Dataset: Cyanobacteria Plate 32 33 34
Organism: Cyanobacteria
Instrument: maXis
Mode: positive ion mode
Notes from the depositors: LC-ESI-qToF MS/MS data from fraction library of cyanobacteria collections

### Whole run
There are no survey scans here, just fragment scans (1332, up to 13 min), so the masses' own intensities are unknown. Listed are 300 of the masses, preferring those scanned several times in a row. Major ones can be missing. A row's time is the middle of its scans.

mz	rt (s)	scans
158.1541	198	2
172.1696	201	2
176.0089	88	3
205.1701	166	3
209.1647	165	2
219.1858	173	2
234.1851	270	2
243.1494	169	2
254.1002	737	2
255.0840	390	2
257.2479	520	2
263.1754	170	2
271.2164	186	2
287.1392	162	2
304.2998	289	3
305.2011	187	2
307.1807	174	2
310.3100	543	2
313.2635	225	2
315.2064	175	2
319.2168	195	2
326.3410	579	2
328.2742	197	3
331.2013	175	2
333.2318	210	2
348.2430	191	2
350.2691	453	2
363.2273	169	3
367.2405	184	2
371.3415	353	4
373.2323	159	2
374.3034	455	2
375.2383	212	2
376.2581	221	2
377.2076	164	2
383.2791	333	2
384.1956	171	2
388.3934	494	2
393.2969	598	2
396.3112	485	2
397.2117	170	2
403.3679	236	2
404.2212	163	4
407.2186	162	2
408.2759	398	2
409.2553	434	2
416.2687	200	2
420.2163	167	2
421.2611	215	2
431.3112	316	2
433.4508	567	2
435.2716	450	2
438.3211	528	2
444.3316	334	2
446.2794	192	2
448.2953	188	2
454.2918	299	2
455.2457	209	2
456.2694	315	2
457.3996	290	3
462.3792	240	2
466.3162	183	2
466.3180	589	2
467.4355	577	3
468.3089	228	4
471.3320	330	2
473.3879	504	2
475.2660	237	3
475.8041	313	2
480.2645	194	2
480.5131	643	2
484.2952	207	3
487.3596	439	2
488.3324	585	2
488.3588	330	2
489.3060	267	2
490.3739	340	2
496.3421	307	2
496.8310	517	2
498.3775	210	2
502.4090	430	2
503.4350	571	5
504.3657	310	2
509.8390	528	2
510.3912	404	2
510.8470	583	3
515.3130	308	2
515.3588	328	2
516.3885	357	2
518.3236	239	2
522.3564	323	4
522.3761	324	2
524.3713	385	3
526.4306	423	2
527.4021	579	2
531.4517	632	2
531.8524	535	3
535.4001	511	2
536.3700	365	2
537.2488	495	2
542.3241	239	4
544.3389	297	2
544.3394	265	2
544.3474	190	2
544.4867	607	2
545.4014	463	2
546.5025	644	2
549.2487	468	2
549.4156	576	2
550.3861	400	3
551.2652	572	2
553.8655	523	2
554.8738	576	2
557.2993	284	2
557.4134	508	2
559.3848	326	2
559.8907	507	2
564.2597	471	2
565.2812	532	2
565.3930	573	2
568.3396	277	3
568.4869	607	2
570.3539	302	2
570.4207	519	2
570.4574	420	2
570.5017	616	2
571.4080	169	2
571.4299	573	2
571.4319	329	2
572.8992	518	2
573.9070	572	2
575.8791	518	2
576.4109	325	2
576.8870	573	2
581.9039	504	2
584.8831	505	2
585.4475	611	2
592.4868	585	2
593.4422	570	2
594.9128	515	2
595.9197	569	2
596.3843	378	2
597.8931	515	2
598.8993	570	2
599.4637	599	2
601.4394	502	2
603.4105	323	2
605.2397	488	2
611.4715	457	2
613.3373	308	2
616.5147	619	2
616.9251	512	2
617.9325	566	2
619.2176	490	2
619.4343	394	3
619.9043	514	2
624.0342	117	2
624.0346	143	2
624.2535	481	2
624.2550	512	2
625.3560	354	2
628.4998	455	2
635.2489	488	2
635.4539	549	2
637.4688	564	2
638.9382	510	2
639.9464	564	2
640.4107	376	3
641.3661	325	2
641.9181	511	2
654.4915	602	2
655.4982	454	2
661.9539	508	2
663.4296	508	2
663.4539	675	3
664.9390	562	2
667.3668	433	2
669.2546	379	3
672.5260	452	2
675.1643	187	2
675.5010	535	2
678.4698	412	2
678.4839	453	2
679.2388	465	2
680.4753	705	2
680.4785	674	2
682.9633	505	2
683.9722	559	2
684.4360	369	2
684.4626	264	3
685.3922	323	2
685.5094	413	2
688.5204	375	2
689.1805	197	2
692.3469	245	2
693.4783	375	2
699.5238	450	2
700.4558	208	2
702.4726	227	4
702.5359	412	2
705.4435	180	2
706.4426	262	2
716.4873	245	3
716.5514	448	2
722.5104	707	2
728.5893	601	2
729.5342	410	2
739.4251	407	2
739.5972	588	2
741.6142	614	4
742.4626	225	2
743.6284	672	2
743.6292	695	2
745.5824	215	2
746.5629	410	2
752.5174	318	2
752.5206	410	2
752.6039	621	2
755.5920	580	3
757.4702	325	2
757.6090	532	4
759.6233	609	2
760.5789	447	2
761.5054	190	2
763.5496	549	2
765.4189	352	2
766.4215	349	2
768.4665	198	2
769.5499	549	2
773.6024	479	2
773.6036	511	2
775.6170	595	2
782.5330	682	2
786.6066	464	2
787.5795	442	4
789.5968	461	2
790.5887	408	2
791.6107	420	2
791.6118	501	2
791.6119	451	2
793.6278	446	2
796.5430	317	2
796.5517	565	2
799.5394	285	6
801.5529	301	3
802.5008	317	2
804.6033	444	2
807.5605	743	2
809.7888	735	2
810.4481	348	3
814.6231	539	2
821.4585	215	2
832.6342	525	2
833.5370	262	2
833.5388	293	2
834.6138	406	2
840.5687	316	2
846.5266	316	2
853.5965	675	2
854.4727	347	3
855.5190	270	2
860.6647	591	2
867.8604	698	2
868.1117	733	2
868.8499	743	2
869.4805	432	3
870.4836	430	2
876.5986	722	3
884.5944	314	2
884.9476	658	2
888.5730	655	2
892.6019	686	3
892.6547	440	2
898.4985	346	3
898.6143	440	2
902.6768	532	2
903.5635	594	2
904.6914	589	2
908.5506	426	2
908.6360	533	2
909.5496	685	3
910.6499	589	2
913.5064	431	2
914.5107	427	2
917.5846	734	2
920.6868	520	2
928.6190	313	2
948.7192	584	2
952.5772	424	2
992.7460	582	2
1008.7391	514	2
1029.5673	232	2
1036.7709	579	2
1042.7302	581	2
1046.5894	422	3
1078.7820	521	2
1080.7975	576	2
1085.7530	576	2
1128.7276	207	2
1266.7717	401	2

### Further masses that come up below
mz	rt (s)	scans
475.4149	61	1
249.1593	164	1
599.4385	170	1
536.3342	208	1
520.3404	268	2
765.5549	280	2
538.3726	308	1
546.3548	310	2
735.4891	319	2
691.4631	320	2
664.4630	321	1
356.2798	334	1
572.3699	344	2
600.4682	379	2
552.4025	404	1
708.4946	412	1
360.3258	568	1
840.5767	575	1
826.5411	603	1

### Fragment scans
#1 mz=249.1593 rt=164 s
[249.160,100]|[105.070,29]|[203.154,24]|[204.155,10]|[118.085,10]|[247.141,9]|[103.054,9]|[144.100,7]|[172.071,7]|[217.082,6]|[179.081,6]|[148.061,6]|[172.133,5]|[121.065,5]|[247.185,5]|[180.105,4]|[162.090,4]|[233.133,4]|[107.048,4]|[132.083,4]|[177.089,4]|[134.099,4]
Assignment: [M+H]+ of C14H20N2O2, probably 4-acetamido-N-(2-phenylethyl)butanamide, CC(=O)NCCCC(=O)NCCc1ccccc1. A better scan would help confirm this.
Peak assignments: 249.160 C14H21N2O2+ precursor | 203.154 C13H19N2+ | 179.081 C9H11N2O2+ | 172.133 C9H18NO2+ | 121.065 C8H9O+ | 107.048 C7H7O+ | 105.070 C8H9+ | 103.054 C8H7+
Chance of each structure for C14H20N2O2 [M+H]+: 4-acetamido-N-(2-phenylethyl)butanamide, CC(=O)NCCCC(=O)NCCc1ccccc1: 71% | not listed: 29%

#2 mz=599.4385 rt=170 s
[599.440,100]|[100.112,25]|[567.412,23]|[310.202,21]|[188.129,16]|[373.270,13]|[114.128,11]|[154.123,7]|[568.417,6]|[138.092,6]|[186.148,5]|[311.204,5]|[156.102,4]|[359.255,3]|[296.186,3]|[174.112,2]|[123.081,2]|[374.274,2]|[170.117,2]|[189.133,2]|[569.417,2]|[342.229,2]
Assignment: Likely CCC(C)C(C(CC(=O)N1CCCC1C(OC)C(C)C(=O)O)OC)N(C)C(=O)C(NC(=O)C(C(C)C)N(C)C)C(C)C or a close isomer (C31H58N4O7, [M+H]+). Class: Peptidomimetics.
Peak assignments: 599.440 C31H59N4O7+ precursor | 567.412 C30H55N4O6+ | 373.270 C19H37N2O5+ | 359.255 C18H35N2O5+ | 310.202 C17H28NO4+ | 296.186 C16H26NO4+ | 188.129 C9H18NO3+ | 186.148 C10H20NO2+ | 174.112 C8H16NO3+ | 170.117 C9H16NO2+ | 156.102 C8H14NO2+ | 154.123 C9H16NO+ | 138.092 C8H12NO+ | 123.081 C8H11O+ | 114.128 C7H16N+ | 100.112 C6H14N+

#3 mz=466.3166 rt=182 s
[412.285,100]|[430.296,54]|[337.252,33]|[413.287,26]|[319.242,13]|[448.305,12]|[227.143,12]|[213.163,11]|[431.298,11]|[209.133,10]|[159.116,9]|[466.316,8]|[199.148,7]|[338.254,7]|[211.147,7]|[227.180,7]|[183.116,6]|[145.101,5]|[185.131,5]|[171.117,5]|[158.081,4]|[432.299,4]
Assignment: [M+H]+ of glycocholic acid (C26H43NO6); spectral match. CC(CCC(=O)NCC(=O)O)C1CCC2C3C(O)CC4CC(O)CCC4(C)C3CC(O)C12C. (Lipids and lipid-like molecules / Steroids and steroid derivatives).
Peak assignments: 466.316 C26H44NO6+ precursor | 448.305 C26H42NO5+ | 430.296 C26H40NO4+ | 412.285 C26H38NO3+ | 337.252 C24H33O+ | 319.242 C24H31+ | 227.180 C17H23+ | 227.143 C16H19O+ | 213.163 C16H21+ | 209.133 C16H17+ | 199.148 C15H19+ | 183.116 C14H15+ | 171.117 C13H15+ | 159.116 C12H15+ | 158.081 C7H12NO3+

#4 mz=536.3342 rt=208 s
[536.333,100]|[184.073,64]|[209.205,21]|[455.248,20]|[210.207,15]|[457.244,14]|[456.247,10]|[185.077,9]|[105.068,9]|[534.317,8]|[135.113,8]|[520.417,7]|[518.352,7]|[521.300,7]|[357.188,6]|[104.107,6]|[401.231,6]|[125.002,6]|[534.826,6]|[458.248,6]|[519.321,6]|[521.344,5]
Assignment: Probably PC 18:1, C26H50NO8P, as [M+H]+.

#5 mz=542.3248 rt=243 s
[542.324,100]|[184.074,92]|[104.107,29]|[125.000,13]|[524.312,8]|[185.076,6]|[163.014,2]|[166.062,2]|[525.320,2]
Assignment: Lipid: LPC 20:5 (C28H48NO7P, [M+H]+).
Peak assignments: 542.324 C28H49NO7P+ precursor | 524.312 C28H47NO6P+ | 184.074 C5H15NO4P+ | 125.000 C2H6O4P+ | 104.107 C5H14NO+

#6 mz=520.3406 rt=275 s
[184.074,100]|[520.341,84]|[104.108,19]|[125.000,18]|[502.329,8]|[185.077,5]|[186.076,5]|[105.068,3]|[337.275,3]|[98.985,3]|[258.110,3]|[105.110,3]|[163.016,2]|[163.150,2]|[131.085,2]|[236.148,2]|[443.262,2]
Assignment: Lipid: LPC 18:2 (C26H50NO7P, [M+H]+).
Peak assignments: 520.341 C26H51NO7P+ precursor | 502.329 C26H49NO6P+ | 184.074 C5H15NO4P+ | 125.000 C2H6O4P+

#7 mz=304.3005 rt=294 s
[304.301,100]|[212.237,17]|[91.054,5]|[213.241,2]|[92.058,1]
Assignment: Benzododecinium, CCCCCCCCCCCC[N+](C)(C)Cc1ccccc1 or a close isomer (C21H38N, [M]+). Class: Benzene and substituted derivatives.
Peak assignments: 304.301 C21H38N+ precursor | 212.237 C14H30N+ | 91.054 C7H7+

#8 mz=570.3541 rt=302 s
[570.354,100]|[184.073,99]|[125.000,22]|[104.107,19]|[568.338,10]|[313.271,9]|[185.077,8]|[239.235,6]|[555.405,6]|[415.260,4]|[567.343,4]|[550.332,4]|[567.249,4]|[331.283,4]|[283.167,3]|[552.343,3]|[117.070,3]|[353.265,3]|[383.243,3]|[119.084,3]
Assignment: Level 3: LPC 22:5 | C30H52NO7P | [M+H]+. Double-bond position and branching are not determined.
Peak assignments: 570.354 C30H53NO7P+ precursor | 415.260 C22H40O5P+ | 184.073 C5H15NO4P+ | 125.000 C2H6O4P+ | 104.107 C5H14NO+

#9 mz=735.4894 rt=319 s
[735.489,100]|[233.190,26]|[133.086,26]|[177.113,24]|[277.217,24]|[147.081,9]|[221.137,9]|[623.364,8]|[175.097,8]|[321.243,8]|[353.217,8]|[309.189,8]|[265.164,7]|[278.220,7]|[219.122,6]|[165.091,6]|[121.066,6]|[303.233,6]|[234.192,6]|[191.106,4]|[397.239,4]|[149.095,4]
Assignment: [M+H]+ of C38H70O13; a weak lead is CC(C)(C)CC(C)(C)c1ccc(OCCOCCOCCOCCOCCOCCOCCOCCOCCOCCOCCOCCO)cc1 or something close to it.
Peak assignments: 735.489 C38H71O13+ precursor | 623.364 C30H55O13+ | 397.239 C25H33O4+ | 353.217 C16H33O8+ | 321.243 C20H33O3+ | 303.233 C20H31O2+ | 277.217 C18H29O2+ | 265.164 C12H25O6+ | 233.190 C16H25O+ | 191.106 C12H15O2+ | 177.113 C8H17O4+ | 175.097 C8H15O4+ | 165.091 C10H13O2+ | 147.081 C10H11O+ | 133.086 C6H13O3+ | 121.066 C8H9O+
Chance of each structure for C38H70O13 [M+H]+: CC(C)(C)CC(C)(C)c1ccc(OCCOCCOCCOCCOCCOCCOCCOCCOCCOCCOCCOCCO)cc1: 23% | CCCCCCCCc1ccc(OCCOCCOCCOCCOCCOCCOCCOCCOCCOCCOCCOCCO)cc1: 4% | not listed: 73%

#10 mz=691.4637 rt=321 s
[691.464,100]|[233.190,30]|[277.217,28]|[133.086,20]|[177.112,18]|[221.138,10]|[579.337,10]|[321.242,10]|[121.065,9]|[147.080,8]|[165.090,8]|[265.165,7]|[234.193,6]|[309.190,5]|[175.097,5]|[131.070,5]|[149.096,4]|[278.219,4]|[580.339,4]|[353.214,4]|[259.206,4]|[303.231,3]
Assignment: [M+H]+ of C36H66O12; a weak lead is Octoxynol-11, CC(C)(C)CC(C)(C)c1ccc(OCCOCCOCCOCCOCCOCCOCCOCCOCCOCCOCCO)cc1 or something close to it.
Peak assignments: 691.464 C36H67O12+ precursor | 579.337 C28H51O12+ | 321.242 C20H33O3+ | 309.190 C14H29O7+ | 303.231 C20H31O2+ | 277.217 C18H29O2+ | 265.165 C12H25O6+ | 259.206 C18H27O+ | 233.190 C16H25O+ | 221.138 C10H21O5+ | 177.112 C8H17O4+ | 175.097 C8H15O4+ | 165.090 C10H13O2+ | 149.096 C10H13O+ | 147.080 C10H11O+ | 133.086 C6H13O3+ | 131.070 C6H11O3+ | 121.065 C8H9O+
Chance of each structure for C36H66O12 [M+H]+: Octoxynol-11, CC(C)(C)CC(C)(C)c1ccc(OCCOCCOCCOCCOCCOCCOCCOCCOCCOCCOCCO)cc1: 34% | CCCCCCCCc1ccc(OCCOCCOCCOCCOCCOCCOCCOCCOCCOCCOCCO)cc1: 11% | not listed: 55%

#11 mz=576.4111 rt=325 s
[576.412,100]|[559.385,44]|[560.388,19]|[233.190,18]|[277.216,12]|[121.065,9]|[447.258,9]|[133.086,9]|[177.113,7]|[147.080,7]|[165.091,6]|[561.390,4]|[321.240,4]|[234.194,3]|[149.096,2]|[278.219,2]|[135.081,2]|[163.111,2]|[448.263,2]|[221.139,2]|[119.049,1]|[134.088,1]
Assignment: [M+NH4]+ of C30H54O9, probably Anapoe-X-114, CC(C)(C)CC(C)(C)c1ccc(OCCOCCOCCOCCOCCOCCOCCOCCO)cc1. Class: Benzene and substituted derivatives.
Peak assignments: 576.412 C30H58NO9+ precursor | 559.385 C30H55O9+ | 447.258 C22H39O9+ | 277.216 C18H29O2+ | 233.190 C16H25O+ | 165.091 C10H13O2+ | 163.111 C11H15O+ | 149.096 C10H13O+ | 147.080 C10H11O+ | 135.081 C9H11O+ | 133.086 C6H13O3+ | 121.065 C8H9O+
Chance of each structure for C30H54O9 [M+NH4]+: Anapoe-X-114, CC(C)(C)CC(C)(C)c1ccc(OCCOCCOCCOCCOCCOCCOCCOCCO)cc1: 73% | CCCCCCCCc1ccc(OCCOCCOCCOCCOCCOCCOCCOCCO)cc1: 4% | not listed: 23%

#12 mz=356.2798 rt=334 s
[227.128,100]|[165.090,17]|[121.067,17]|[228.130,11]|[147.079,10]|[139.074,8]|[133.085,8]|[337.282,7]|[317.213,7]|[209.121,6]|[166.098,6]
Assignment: [M+NH4]+ of C20H34O4, probably CC(C)(C)CC(C)(C)c1ccc(OCCOCCOCCO)cc1. Class: Benzene and substituted derivatives. A better scan would help confirm this.
Peak assignments: 227.128 C12H19O4+ | 147.079 C10H11O+
Chance of each structure for C20H34O4 [M+NH4]+: CC(C)(C)CC(C)(C)c1ccc(OCCOCCOCCO)cc1: 71% | not listed: 29%

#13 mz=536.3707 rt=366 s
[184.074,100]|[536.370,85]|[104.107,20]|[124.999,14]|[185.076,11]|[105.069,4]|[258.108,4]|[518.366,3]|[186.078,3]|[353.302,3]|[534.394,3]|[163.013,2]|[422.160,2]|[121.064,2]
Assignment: Lipid: LPC 19:1 (C27H54NO7P, [M+H]+).
Peak assignments: 536.370 C27H55NO7P+ precursor | 184.074 C5H15NO4P+ | 124.999 C2H6O4P+ | 104.107 C5H14NO+

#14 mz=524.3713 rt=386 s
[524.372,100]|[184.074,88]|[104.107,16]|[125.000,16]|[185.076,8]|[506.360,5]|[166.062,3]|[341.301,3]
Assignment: Fragments are those of a lysophosphatidylcholine. Mass fits LPC 18:0, C26H54NO7P, as [M+H]+.
Peak assignments: 524.372 C26H55NO7P+ precursor | 506.360 C26H53NO6P+ | 184.074 C5H15NO4P+ | 125.000 C2H6O4P+ | 104.107 C5H14NO+

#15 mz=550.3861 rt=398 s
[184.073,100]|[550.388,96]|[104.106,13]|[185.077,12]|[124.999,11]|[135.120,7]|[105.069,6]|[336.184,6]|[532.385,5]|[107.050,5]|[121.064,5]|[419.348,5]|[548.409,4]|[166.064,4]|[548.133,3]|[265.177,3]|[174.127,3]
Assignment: Lipid: LPC 20:1 (C28H56NO7P, [M+H]+).
Peak assignments: 550.388 C28H57NO7P+ precursor | 184.073 C5H15NO4P+ | 166.064 C5H13NO3P+ | 124.999 C2H6O4P+ | 121.064 C8H9O+ | 104.106 C5H14NO+

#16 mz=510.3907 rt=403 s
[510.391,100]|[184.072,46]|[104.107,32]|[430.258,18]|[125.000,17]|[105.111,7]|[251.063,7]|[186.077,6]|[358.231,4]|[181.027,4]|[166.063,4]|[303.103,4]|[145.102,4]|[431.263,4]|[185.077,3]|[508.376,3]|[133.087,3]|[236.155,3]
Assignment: Probably LPC O-18:0, C26H56NO6P, as [M+H]+.
Peak assignments: 510.391 C26H57NO6P+ precursor | 184.072 C5H15NO4P+ | 181.027 C5H10O5P+ | 166.063 C5H13NO3P+ | 145.102 C11H13+ | 125.000 C2H6O4P+ | 104.107 C5H14NO+

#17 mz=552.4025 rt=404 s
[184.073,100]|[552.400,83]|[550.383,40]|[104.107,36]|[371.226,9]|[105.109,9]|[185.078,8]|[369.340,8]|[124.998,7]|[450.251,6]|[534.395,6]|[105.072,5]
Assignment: Lipid: LPC 20:0 (C28H58NO7P, [M+H]+). Branching and the place of the chain on the backbone are not determined.
Peak assignments: 552.400 C28H59NO7P+ precursor | 184.073 C5H15NO4P+ | 104.107 C5H14NO+

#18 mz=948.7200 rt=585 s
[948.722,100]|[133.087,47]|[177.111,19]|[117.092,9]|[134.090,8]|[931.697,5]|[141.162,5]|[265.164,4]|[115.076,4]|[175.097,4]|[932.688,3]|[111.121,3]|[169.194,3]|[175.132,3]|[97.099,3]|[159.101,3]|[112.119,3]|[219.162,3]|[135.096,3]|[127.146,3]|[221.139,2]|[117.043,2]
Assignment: [M+NH4]+ of C48H98O16; a weak lead is CCCCCCCCCCCCCCCCCCOCCOCCOCCOCCOCCOCCOCCOCCOCCOCCOCCOCCOCCOCCOCCO or something close to it. Class: Organooxygen compounds. A better scan would help confirm this.
Peak assignments: 948.722 C48H102NO16+ precursor | 932.688 C47H98NO16+ | 265.164 C12H25O6+ | 221.139 C10H21O5+ | 177.111 C8H17O4+ | 175.132 C9H19O3+ | 175.097 C8H15O4+ | 169.194 C12H25+ | 159.101 C8H15O3+ | 133.087 C6H13O3+ | 117.092 C6H13O2+ | 115.076 C6H11O2+

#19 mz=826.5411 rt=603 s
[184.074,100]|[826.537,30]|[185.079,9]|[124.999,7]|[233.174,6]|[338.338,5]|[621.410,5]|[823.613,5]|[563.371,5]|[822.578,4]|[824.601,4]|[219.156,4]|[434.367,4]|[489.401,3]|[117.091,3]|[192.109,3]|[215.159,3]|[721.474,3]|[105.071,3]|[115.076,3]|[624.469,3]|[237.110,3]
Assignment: phosphatidylcholine; PC 40:10; C48H76NO8P; [M+H]+.
Peak assignments: 826.537 C48H77NO8P+ precursor | 233.174 C12H25O4+ | 124.999 C2H6O4P+

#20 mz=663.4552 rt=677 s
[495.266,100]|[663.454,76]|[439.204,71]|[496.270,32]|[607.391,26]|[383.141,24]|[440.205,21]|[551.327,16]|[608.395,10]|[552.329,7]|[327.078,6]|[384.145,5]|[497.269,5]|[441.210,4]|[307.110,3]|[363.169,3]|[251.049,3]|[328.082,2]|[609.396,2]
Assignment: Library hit: Tris(2,4-di-tert-butylphenyl)phosphate; C42H63O4P; [M+H]+; CC(C)(C)c1ccc(OP(=O)(Oc2ccc(C(C)(C)C)cc2C(C)(C)C)Oc2ccc(C(C)(C)C)cc2C(C)(C)C)c(C(C)(C)C)c1.
Peak assignments: 663.454 C42H64O4P+ precursor | 607.391 C38H56O4P+ | 551.327 C34H48O4P+ | 495.266 C30H40O4P+ | 439.204 C26H32O4P+ | 383.141 C22H24O4P+ | 327.078 C18H16O4P+

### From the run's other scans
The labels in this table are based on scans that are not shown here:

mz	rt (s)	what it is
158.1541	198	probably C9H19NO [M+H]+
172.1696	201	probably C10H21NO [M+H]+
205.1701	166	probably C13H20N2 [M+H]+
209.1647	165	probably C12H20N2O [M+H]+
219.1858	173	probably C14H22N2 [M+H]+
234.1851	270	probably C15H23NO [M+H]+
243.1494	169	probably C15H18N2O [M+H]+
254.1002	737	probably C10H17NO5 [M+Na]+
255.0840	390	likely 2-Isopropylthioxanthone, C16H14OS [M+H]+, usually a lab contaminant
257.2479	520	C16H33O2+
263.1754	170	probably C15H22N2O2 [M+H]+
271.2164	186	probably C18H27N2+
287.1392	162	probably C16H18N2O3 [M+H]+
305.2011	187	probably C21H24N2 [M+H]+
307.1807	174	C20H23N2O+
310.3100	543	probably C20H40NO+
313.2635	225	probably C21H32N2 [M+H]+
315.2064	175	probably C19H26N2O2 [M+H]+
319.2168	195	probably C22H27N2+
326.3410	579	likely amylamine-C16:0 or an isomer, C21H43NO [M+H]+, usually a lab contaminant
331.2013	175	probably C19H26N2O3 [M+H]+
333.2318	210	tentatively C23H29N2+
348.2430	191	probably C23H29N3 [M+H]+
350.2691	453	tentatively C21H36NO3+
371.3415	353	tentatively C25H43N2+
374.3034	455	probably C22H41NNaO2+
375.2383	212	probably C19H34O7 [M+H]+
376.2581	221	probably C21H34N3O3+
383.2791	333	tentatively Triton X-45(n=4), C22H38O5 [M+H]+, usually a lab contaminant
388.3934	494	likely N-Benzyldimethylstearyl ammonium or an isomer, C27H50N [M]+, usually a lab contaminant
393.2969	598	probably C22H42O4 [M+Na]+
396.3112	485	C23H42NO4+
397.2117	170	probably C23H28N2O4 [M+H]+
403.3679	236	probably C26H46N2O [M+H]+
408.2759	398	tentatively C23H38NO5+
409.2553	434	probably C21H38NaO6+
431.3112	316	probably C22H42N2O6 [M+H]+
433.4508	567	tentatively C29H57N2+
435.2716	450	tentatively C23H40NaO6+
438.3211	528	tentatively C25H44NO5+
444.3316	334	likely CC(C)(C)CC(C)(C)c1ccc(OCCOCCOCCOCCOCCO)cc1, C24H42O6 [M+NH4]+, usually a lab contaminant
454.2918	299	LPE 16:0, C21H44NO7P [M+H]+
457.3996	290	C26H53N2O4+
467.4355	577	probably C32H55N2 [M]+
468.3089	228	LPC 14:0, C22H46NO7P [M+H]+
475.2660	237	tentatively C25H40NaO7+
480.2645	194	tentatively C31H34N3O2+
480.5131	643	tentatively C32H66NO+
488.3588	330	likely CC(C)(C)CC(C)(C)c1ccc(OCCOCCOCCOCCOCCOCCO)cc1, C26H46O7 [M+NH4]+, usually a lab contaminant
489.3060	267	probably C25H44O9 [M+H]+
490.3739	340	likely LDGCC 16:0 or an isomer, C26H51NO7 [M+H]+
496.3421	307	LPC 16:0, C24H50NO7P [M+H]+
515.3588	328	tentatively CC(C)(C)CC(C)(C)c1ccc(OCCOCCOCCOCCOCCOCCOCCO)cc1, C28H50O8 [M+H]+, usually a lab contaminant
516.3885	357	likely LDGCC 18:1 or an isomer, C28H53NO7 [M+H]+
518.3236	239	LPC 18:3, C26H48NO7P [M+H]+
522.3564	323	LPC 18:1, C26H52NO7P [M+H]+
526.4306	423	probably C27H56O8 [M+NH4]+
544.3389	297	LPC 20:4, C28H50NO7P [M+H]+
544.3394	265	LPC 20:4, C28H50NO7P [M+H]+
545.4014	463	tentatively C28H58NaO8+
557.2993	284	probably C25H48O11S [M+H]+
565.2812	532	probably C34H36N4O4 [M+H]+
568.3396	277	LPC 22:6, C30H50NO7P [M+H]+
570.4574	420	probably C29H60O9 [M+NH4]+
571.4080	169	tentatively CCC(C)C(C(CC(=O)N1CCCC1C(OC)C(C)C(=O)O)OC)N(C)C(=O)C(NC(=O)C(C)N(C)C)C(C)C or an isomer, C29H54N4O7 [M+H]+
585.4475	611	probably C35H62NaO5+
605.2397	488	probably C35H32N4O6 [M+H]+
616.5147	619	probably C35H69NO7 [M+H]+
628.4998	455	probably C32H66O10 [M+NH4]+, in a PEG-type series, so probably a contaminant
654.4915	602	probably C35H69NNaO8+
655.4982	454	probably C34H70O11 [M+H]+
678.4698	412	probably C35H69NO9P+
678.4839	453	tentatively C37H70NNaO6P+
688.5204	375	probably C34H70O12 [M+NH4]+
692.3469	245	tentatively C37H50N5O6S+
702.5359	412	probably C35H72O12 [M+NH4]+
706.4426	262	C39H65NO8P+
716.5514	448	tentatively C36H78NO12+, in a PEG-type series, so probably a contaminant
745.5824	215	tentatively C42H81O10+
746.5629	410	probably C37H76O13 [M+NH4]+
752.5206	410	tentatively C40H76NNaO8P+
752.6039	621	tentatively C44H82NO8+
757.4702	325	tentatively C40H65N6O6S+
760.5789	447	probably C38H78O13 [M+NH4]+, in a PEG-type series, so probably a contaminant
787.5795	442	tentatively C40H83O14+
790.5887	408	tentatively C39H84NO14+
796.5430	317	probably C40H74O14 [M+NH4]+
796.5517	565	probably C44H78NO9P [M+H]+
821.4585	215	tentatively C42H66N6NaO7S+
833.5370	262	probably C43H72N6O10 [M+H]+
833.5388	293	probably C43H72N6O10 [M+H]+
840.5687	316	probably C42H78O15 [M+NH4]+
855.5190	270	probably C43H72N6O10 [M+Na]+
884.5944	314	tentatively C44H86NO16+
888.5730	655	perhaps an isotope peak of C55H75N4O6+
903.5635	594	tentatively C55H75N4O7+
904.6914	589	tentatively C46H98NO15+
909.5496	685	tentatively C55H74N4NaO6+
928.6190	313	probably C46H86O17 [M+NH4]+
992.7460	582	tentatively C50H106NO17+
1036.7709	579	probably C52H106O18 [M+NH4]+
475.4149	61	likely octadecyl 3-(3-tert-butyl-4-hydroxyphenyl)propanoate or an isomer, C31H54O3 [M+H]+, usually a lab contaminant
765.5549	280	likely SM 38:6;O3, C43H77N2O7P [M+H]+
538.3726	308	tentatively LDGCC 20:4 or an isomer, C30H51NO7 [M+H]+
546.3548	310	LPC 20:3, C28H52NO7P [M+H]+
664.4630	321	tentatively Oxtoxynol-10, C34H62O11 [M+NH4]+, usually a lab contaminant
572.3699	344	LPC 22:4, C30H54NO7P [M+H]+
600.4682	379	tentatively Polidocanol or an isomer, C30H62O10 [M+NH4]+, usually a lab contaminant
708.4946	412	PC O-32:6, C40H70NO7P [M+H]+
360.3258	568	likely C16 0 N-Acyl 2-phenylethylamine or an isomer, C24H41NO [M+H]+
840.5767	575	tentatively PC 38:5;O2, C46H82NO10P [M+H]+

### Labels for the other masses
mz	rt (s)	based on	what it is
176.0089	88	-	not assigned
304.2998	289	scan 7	Benzododecinium or an isomer, C21H38N [M]+, usually a lab contaminant
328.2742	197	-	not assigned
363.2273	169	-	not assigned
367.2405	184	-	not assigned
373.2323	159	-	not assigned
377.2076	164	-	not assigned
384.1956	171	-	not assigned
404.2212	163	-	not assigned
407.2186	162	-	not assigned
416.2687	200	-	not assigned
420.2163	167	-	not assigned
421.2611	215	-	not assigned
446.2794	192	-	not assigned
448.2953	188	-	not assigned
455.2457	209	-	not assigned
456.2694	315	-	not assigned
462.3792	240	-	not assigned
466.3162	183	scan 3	putatively glycocholic acid, C26H43NO6 [M+H]+
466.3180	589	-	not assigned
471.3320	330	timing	probably [M+H]+ of the molecule that gives 488.3588 (C26H46O7), usually a lab contaminant
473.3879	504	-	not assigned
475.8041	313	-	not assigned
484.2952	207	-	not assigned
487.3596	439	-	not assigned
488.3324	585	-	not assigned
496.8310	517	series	probably an ethoxylated polymer, in a series 44.026 Da apart in neutral mass
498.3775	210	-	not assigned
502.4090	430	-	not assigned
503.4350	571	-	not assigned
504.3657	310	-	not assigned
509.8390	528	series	probably an ethoxylated polymer, in a series 44.026 Da apart in neutral mass
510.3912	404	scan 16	likely LPC O-18:0, C26H56NO6P [M+H]+
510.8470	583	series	probably an ethoxylated polymer, in a series 44.026 Da apart in neutral mass
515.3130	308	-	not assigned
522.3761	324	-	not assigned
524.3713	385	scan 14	LPC 18:0, C26H54NO7P [M+H]+
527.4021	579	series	probably an ethoxylated polymer, in a series 44.026 Da apart in neutral mass
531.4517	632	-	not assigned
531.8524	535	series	probably an ethoxylated polymer, in a series 44.026 Da apart in neutral mass
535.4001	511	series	probably an ethoxylated polymer, in a series 44.026 Da apart in neutral mass
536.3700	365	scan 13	LPC 19:1, C27H54NO7P [M+H]+
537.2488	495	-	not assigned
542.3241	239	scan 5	LPC 20:5, C28H48NO7P [M+H]+
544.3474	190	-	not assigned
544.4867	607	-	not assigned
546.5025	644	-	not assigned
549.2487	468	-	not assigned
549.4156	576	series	probably an ethoxylated polymer, in a series 44.026 Da apart in neutral mass
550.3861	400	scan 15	LPC 20:1, C28H56NO7P [M+H]+
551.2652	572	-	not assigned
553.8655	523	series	probably an ethoxylated polymer, in a series 44.026 Da apart in neutral mass
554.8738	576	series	probably an ethoxylated polymer, in a series 44.026 Da apart in neutral mass
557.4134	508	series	probably an ethoxylated polymer, in a series 44.026 Da apart in neutral mass
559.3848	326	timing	probably [M+H]+ of the molecule that gives 576.4109 (likely Anapoe-X-114), usually a lab contaminant
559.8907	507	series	probably an ethoxylated polymer, in a series 44.026 Da apart in neutral mass
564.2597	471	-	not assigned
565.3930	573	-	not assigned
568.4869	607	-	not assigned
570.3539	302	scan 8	LPC 22:5, C30H52NO7P [M+H]+
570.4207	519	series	probably an ethoxylated polymer, in a series 44.026 Da apart in neutral mass
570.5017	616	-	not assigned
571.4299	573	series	probably an ethoxylated polymer, in a series 44.026 Da apart in neutral mass
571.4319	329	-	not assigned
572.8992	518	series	probably an ethoxylated polymer, in a series 44.026 Da apart in neutral mass
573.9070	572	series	probably an ethoxylated polymer, in a series 44.026 Da apart in neutral mass
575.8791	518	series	probably an ethoxylated polymer, in a series 44.026 Da apart in neutral mass
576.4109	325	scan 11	likely Anapoe-X-114, C30H54O9 [M+NH4]+, usually a lab contaminant
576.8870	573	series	probably an ethoxylated polymer, in a series 44.026 Da apart in neutral mass
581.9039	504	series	probably an ethoxylated polymer, in a series 44.026 Da apart in neutral mass
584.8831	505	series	probably an ethoxylated polymer, in a series 44.026 Da apart in neutral mass
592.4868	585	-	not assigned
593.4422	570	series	probably an ethoxylated polymer, in a series 44.026 Da apart in neutral mass
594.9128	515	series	probably an ethoxylated polymer, in a series 44.026 Da apart in neutral mass
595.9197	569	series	probably an ethoxylated polymer, in a series 44.026 Da apart in neutral mass
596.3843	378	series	probably an ethoxylated polymer, in a series 44.026 Da apart in neutral mass
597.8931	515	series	probably an ethoxylated polymer, in a series 44.026 Da apart in neutral mass
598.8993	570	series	probably an ethoxylated polymer, in a series 44.026 Da apart in neutral mass
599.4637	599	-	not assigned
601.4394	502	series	probably an ethoxylated polymer, in a series 44.026 Da apart in neutral mass
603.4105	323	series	probably an ethoxylated polymer, in a series 44.026 Da apart in neutral mass
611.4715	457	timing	probably [M+H]+ of the molecule that gives 628.4998 (C32H66O10), in a PEG-type series, so probably a contaminant
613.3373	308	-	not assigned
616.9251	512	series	probably an ethoxylated polymer, in a series 44.026 Da apart in neutral mass
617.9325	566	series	probably an ethoxylated polymer, in a series 44.026 Da apart in neutral mass
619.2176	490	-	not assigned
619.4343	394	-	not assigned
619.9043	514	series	probably an ethoxylated polymer, in a series 44.026 Da apart in neutral mass
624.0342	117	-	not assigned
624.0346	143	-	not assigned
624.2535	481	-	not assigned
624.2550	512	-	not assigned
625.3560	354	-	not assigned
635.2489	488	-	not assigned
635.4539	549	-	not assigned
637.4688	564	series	probably an ethoxylated polymer, in a series 44.026 Da apart in neutral mass
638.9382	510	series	probably an ethoxylated polymer, in a series 44.026 Da apart in neutral mass
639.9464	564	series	probably an ethoxylated polymer, in a series 44.026 Da apart in neutral mass
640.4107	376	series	probably an ethoxylated polymer, in a series 44.026 Da apart in neutral mass
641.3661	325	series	probably an ethoxylated polymer, in a series 44.026 Da apart in neutral mass
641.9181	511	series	probably an ethoxylated polymer, in a series 44.026 Da apart in neutral mass
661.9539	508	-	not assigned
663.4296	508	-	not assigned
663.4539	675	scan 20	putatively Tris(2,4-di-tert-butylphenyl)phosphate, C42H63O4P [M+H]+, usually a lab contaminant
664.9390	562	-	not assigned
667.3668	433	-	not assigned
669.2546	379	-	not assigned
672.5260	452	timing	probably [M+NH4]+ of the molecule that gives 655.4982 (C34H70O11)
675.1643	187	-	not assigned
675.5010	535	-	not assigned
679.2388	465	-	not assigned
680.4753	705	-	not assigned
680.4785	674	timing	probably [M+NH4]+ of the molecule that gives 663.4539 (putatively Tris(2,4-di-tert-butylphenyl)phosphate), usually a lab contaminant
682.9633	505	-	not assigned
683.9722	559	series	probably an ethoxylated polymer, in a series 44.026 Da apart in neutral mass
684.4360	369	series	probably an ethoxylated polymer, in a series 44.026 Da apart in neutral mass
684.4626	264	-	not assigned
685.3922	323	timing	probably [M+K]+ of the molecule that gives 664.4630 (tentatively Oxtoxynol-10), usually a lab contaminant
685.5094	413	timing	probably [M+H]+ of the molecule that gives 702.5359 (C35H72O12)
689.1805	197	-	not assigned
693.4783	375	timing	probably [M+Na]+ of the molecule that gives 688.5204 (C34H70O12)
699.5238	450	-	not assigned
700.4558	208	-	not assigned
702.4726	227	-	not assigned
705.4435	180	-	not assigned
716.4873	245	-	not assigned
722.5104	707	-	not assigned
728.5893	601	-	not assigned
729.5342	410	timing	probably [M+H]+ of the molecule that gives 746.5629 (C37H76O13)
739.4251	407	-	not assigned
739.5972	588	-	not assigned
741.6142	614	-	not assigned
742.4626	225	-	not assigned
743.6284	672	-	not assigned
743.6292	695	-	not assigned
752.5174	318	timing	probably [M+NH4]+ of the molecule that gives 735.4891 (C38H70O13), usually a lab contaminant
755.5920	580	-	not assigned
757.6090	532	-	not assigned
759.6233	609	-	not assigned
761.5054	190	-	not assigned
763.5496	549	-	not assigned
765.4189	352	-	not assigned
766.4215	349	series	probably an ethoxylated polymer, in a series 44.026 Da apart in neutral mass
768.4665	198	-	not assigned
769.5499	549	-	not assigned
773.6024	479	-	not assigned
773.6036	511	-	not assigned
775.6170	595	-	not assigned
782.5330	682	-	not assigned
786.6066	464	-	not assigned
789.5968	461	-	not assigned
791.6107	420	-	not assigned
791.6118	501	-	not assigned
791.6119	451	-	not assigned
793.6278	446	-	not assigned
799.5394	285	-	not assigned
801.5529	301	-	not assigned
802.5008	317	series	probably an ethoxylated polymer, in a series 44.026 Da apart in neutral mass
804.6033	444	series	probably an ethoxylated polymer, in a series 44.026 Da apart in neutral mass
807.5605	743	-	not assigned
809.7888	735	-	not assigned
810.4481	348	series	probably an ethoxylated polymer, in a series 44.026 Da apart in neutral mass
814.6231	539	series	probably an ethoxylated polymer, in a series 44.026 Da apart in neutral mass
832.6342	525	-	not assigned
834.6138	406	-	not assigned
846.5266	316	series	probably an ethoxylated polymer, in a series 44.026 Da apart in neutral mass
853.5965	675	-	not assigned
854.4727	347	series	probably an ethoxylated polymer, in a series 44.026 Da apart in neutral mass
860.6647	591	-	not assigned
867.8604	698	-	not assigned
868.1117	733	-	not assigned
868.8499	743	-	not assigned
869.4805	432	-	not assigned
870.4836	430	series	probably an ethoxylated polymer, in a series 44.026 Da apart in neutral mass
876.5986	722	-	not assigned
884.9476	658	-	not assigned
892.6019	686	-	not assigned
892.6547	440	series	probably an ethoxylated polymer, in a series 44.026 Da apart in neutral mass
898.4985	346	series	probably an ethoxylated polymer, in a series 44.026 Da apart in neutral mass
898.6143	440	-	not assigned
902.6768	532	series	probably an ethoxylated polymer, in a series 44.026 Da apart in neutral mass
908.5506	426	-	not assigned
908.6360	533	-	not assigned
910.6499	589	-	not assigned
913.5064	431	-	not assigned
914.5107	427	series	probably an ethoxylated polymer, in a series 44.026 Da apart in neutral mass
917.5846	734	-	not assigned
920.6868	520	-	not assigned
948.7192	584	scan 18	tentatively CCCCCCCCCCCCCCCCCCOCCOCCOCCOCCOCCOCCOCCOCCOCCOCCOCCOCCOCCOCCOCCO or an isomer, C48H98O16 [M+NH4]+, usually a lab contaminant
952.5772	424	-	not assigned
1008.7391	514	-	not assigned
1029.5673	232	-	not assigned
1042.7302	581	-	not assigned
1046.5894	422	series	probably an ethoxylated polymer, in a series 44.026 Da apart in neutral mass
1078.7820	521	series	probably an ethoxylated polymer, in a series 44.026 Da apart in neutral mass
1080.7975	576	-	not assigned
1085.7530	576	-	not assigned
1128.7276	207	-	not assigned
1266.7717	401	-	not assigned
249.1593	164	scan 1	likely 4-acetamido-N-(2-phenylethyl)butanamide, C14H20N2O2 [M+H]+
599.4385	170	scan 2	likely CCC(C)C(C(CC(=O)N1CCCC1C(OC)C(C)C(=O)O)OC)N(C)C(=O)C(NC(=O)C(C(C)C)N(C)C)C(C)C or an isomer, C31H58N4O7 [M+H]+
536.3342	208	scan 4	likely PC 18:1, C26H50NO8P [M+H]+
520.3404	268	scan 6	LPC 18:2, C26H50NO7P [M+H]+
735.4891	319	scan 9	tentatively CC(C)(C)CC(C)(C)c1ccc(OCCOCCOCCOCCOCCOCCOCCOCCOCCOCCOCCOCCO)cc1 or an isomer, C38H70O13 [M+H]+, usually a lab contaminant
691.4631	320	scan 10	tentatively Octoxynol-11 or an isomer, C36H66O12 [M+H]+, usually a lab contaminant
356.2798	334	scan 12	likely CC(C)(C)CC(C)(C)c1ccc(OCCOCCOCCO)cc1, C20H34O4 [M+NH4]+, usually a lab contaminant
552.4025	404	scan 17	LPC 20:0, C28H58NO7P [M+H]+
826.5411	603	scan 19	PC 40:10, C48H76NO8P [M+H]+

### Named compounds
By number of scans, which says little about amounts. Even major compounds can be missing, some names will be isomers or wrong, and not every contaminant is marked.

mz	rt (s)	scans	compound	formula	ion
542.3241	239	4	LPC 20:5	C28H48NO7P	[M+H]+
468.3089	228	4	LPC 14:0	C22H46NO7P	[M+H]+
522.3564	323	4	LPC 18:1	C26H52NO7P	[M+H]+
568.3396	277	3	LPC 22:6	C30H50NO7P	[M+H]+
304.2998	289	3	Benzododecinium or an isomer, usually a lab contaminant	C21H38N	[M]+
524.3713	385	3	LPC 18:0	C26H54NO7P	[M+H]+
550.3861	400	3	LPC 20:1	C28H56NO7P	[M+H]+
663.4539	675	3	putatively Tris(2,4-di-tert-butylphenyl)phosphate, usually a lab contaminant	C42H63O4P	[M+H]+
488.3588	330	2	likely CC(C)(C)CC(C)(C)c1ccc(OCCOCCOCCOCCOCCOCCO)cc1, usually a lab contaminant	C26H46O7	[M+NH4]+
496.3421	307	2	LPC 16:0	C24H50NO7P	[M+H]+
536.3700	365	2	LPC 19:1	C27H54NO7P	[M+H]+
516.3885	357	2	likely LDGCC 18:1 or an isomer	C28H53NO7	[M+H]+
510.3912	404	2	likely LPC O-18:0	C26H56NO6P	[M+H]+
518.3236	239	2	LPC 18:3	C26H48NO7P	[M+H]+
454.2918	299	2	LPE 16:0	C21H44NO7P	[M+H]+
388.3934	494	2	likely N-Benzyldimethylstearyl ammonium or an isomer, usually a lab contaminant	C27H50N	[M]+
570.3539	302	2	LPC 22:5	C30H52NO7P	[M+H]+
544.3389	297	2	LPC 20:4	C28H50NO7P	[M+H]+
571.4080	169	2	tentatively CCC(C)C(C(CC(=O)N1CCCC1C(OC)C(C)C(=O)O)OC)N(C)C(=O)C(NC(=O)C(C)N(C)C)C(C)C or an isomer	C29H54N4O7	[M+H]+
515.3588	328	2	tentatively CC(C)(C)CC(C)(C)c1ccc(OCCOCCOCCOCCOCCOCCOCCO)cc1, usually a lab contaminant	C28H50O8	[M+H]+
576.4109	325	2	likely Anapoe-X-114, usually a lab contaminant	C30H54O9	[M+NH4]+
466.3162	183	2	putatively glycocholic acid	C26H43NO6	[M+H]+
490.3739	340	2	likely LDGCC 16:0 or an isomer	C26H51NO7	[M+H]+
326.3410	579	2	likely amylamine-C16:0 or an isomer, usually a lab contaminant	C21H43NO	[M+H]+
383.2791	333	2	tentatively Triton X-45(n=4), usually a lab contaminant	C22H38O5	[M+H]+
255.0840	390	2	likely 2-Isopropylthioxanthone, usually a lab contaminant	C16H14OS	[M+H]+
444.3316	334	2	likely CC(C)(C)CC(C)(C)c1ccc(OCCOCCOCCOCCOCCO)cc1, usually a lab contaminant	C24H42O6	[M+NH4]+
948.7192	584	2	tentatively CCCCCCCCCCCCCCCCCCOCCOCCOCCOCCOCCOCCOCCOCCOCCOCCOCCOCCOCCOCCOCCO or an isomer, usually a lab contaminant	C48H98O16	[M+NH4]+
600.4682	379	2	tentatively Polidocanol or an isomer, usually a lab contaminant	C30H62O10	[M+NH4]+
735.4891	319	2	tentatively CC(C)(C)CC(C)(C)c1ccc(OCCOCCOCCOCCOCCOCCOCCOCCOCCOCCOCCOCCO)cc1 or an isomer, usually a lab contaminant	C38H70O13	[M+H]+
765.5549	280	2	likely SM 38:6;O3	C43H77N2O7P	[M+H]+
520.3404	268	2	LPC 18:2	C26H50NO7P	[M+H]+
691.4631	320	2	tentatively Octoxynol-11 or an isomer, usually a lab contaminant	C36H66O12	[M+H]+
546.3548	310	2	LPC 20:3	C28H52NO7P	[M+H]+
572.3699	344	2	LPC 22:4	C30H54NO7P	[M+H]+
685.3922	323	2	tentatively Oxtoxynol-10, usually a lab contaminant	C34H62O11	probably [M+K]+
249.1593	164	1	likely 4-acetamido-N-(2-phenylethyl)butanamide	C14H20N2O2	[M+H]+
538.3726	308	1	tentatively LDGCC 20:4 or an isomer	C30H51NO7	[M+H]+
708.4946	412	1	PC O-32:6	C40H70NO7P	[M+H]+
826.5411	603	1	PC 40:10	C48H76NO8P	[M+H]+
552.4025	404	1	LPC 20:0	C28H58NO7P	[M+H]+
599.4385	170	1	likely CCC(C)C(C(CC(=O)N1CCCC1C(OC)C(C)C(=O)O)OC)N(C)C(=O)C(NC(=O)C(C(C)C)N(C)C)C(C)C or an isomer	C31H58N4O7	[M+H]+
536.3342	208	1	likely PC 18:1	C26H50NO8P	[M+H]+
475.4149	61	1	likely octadecyl 3-(3-tert-butyl-4-hydroxyphenyl)propanoate or an isomer, usually a lab contaminant	C31H54O3	[M+H]+
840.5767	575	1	tentatively PC 38:5;O2	C46H82NO10P	[M+H]+
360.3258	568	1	likely C16 0 N-Acyl 2-phenylethylamine or an isomer	C24H41NO	[M+H]+
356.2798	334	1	likely CC(C)(C)CC(C)(C)c1ccc(OCCOCCOCCO)cc1, usually a lab contaminant	C20H34O4	[M+NH4]+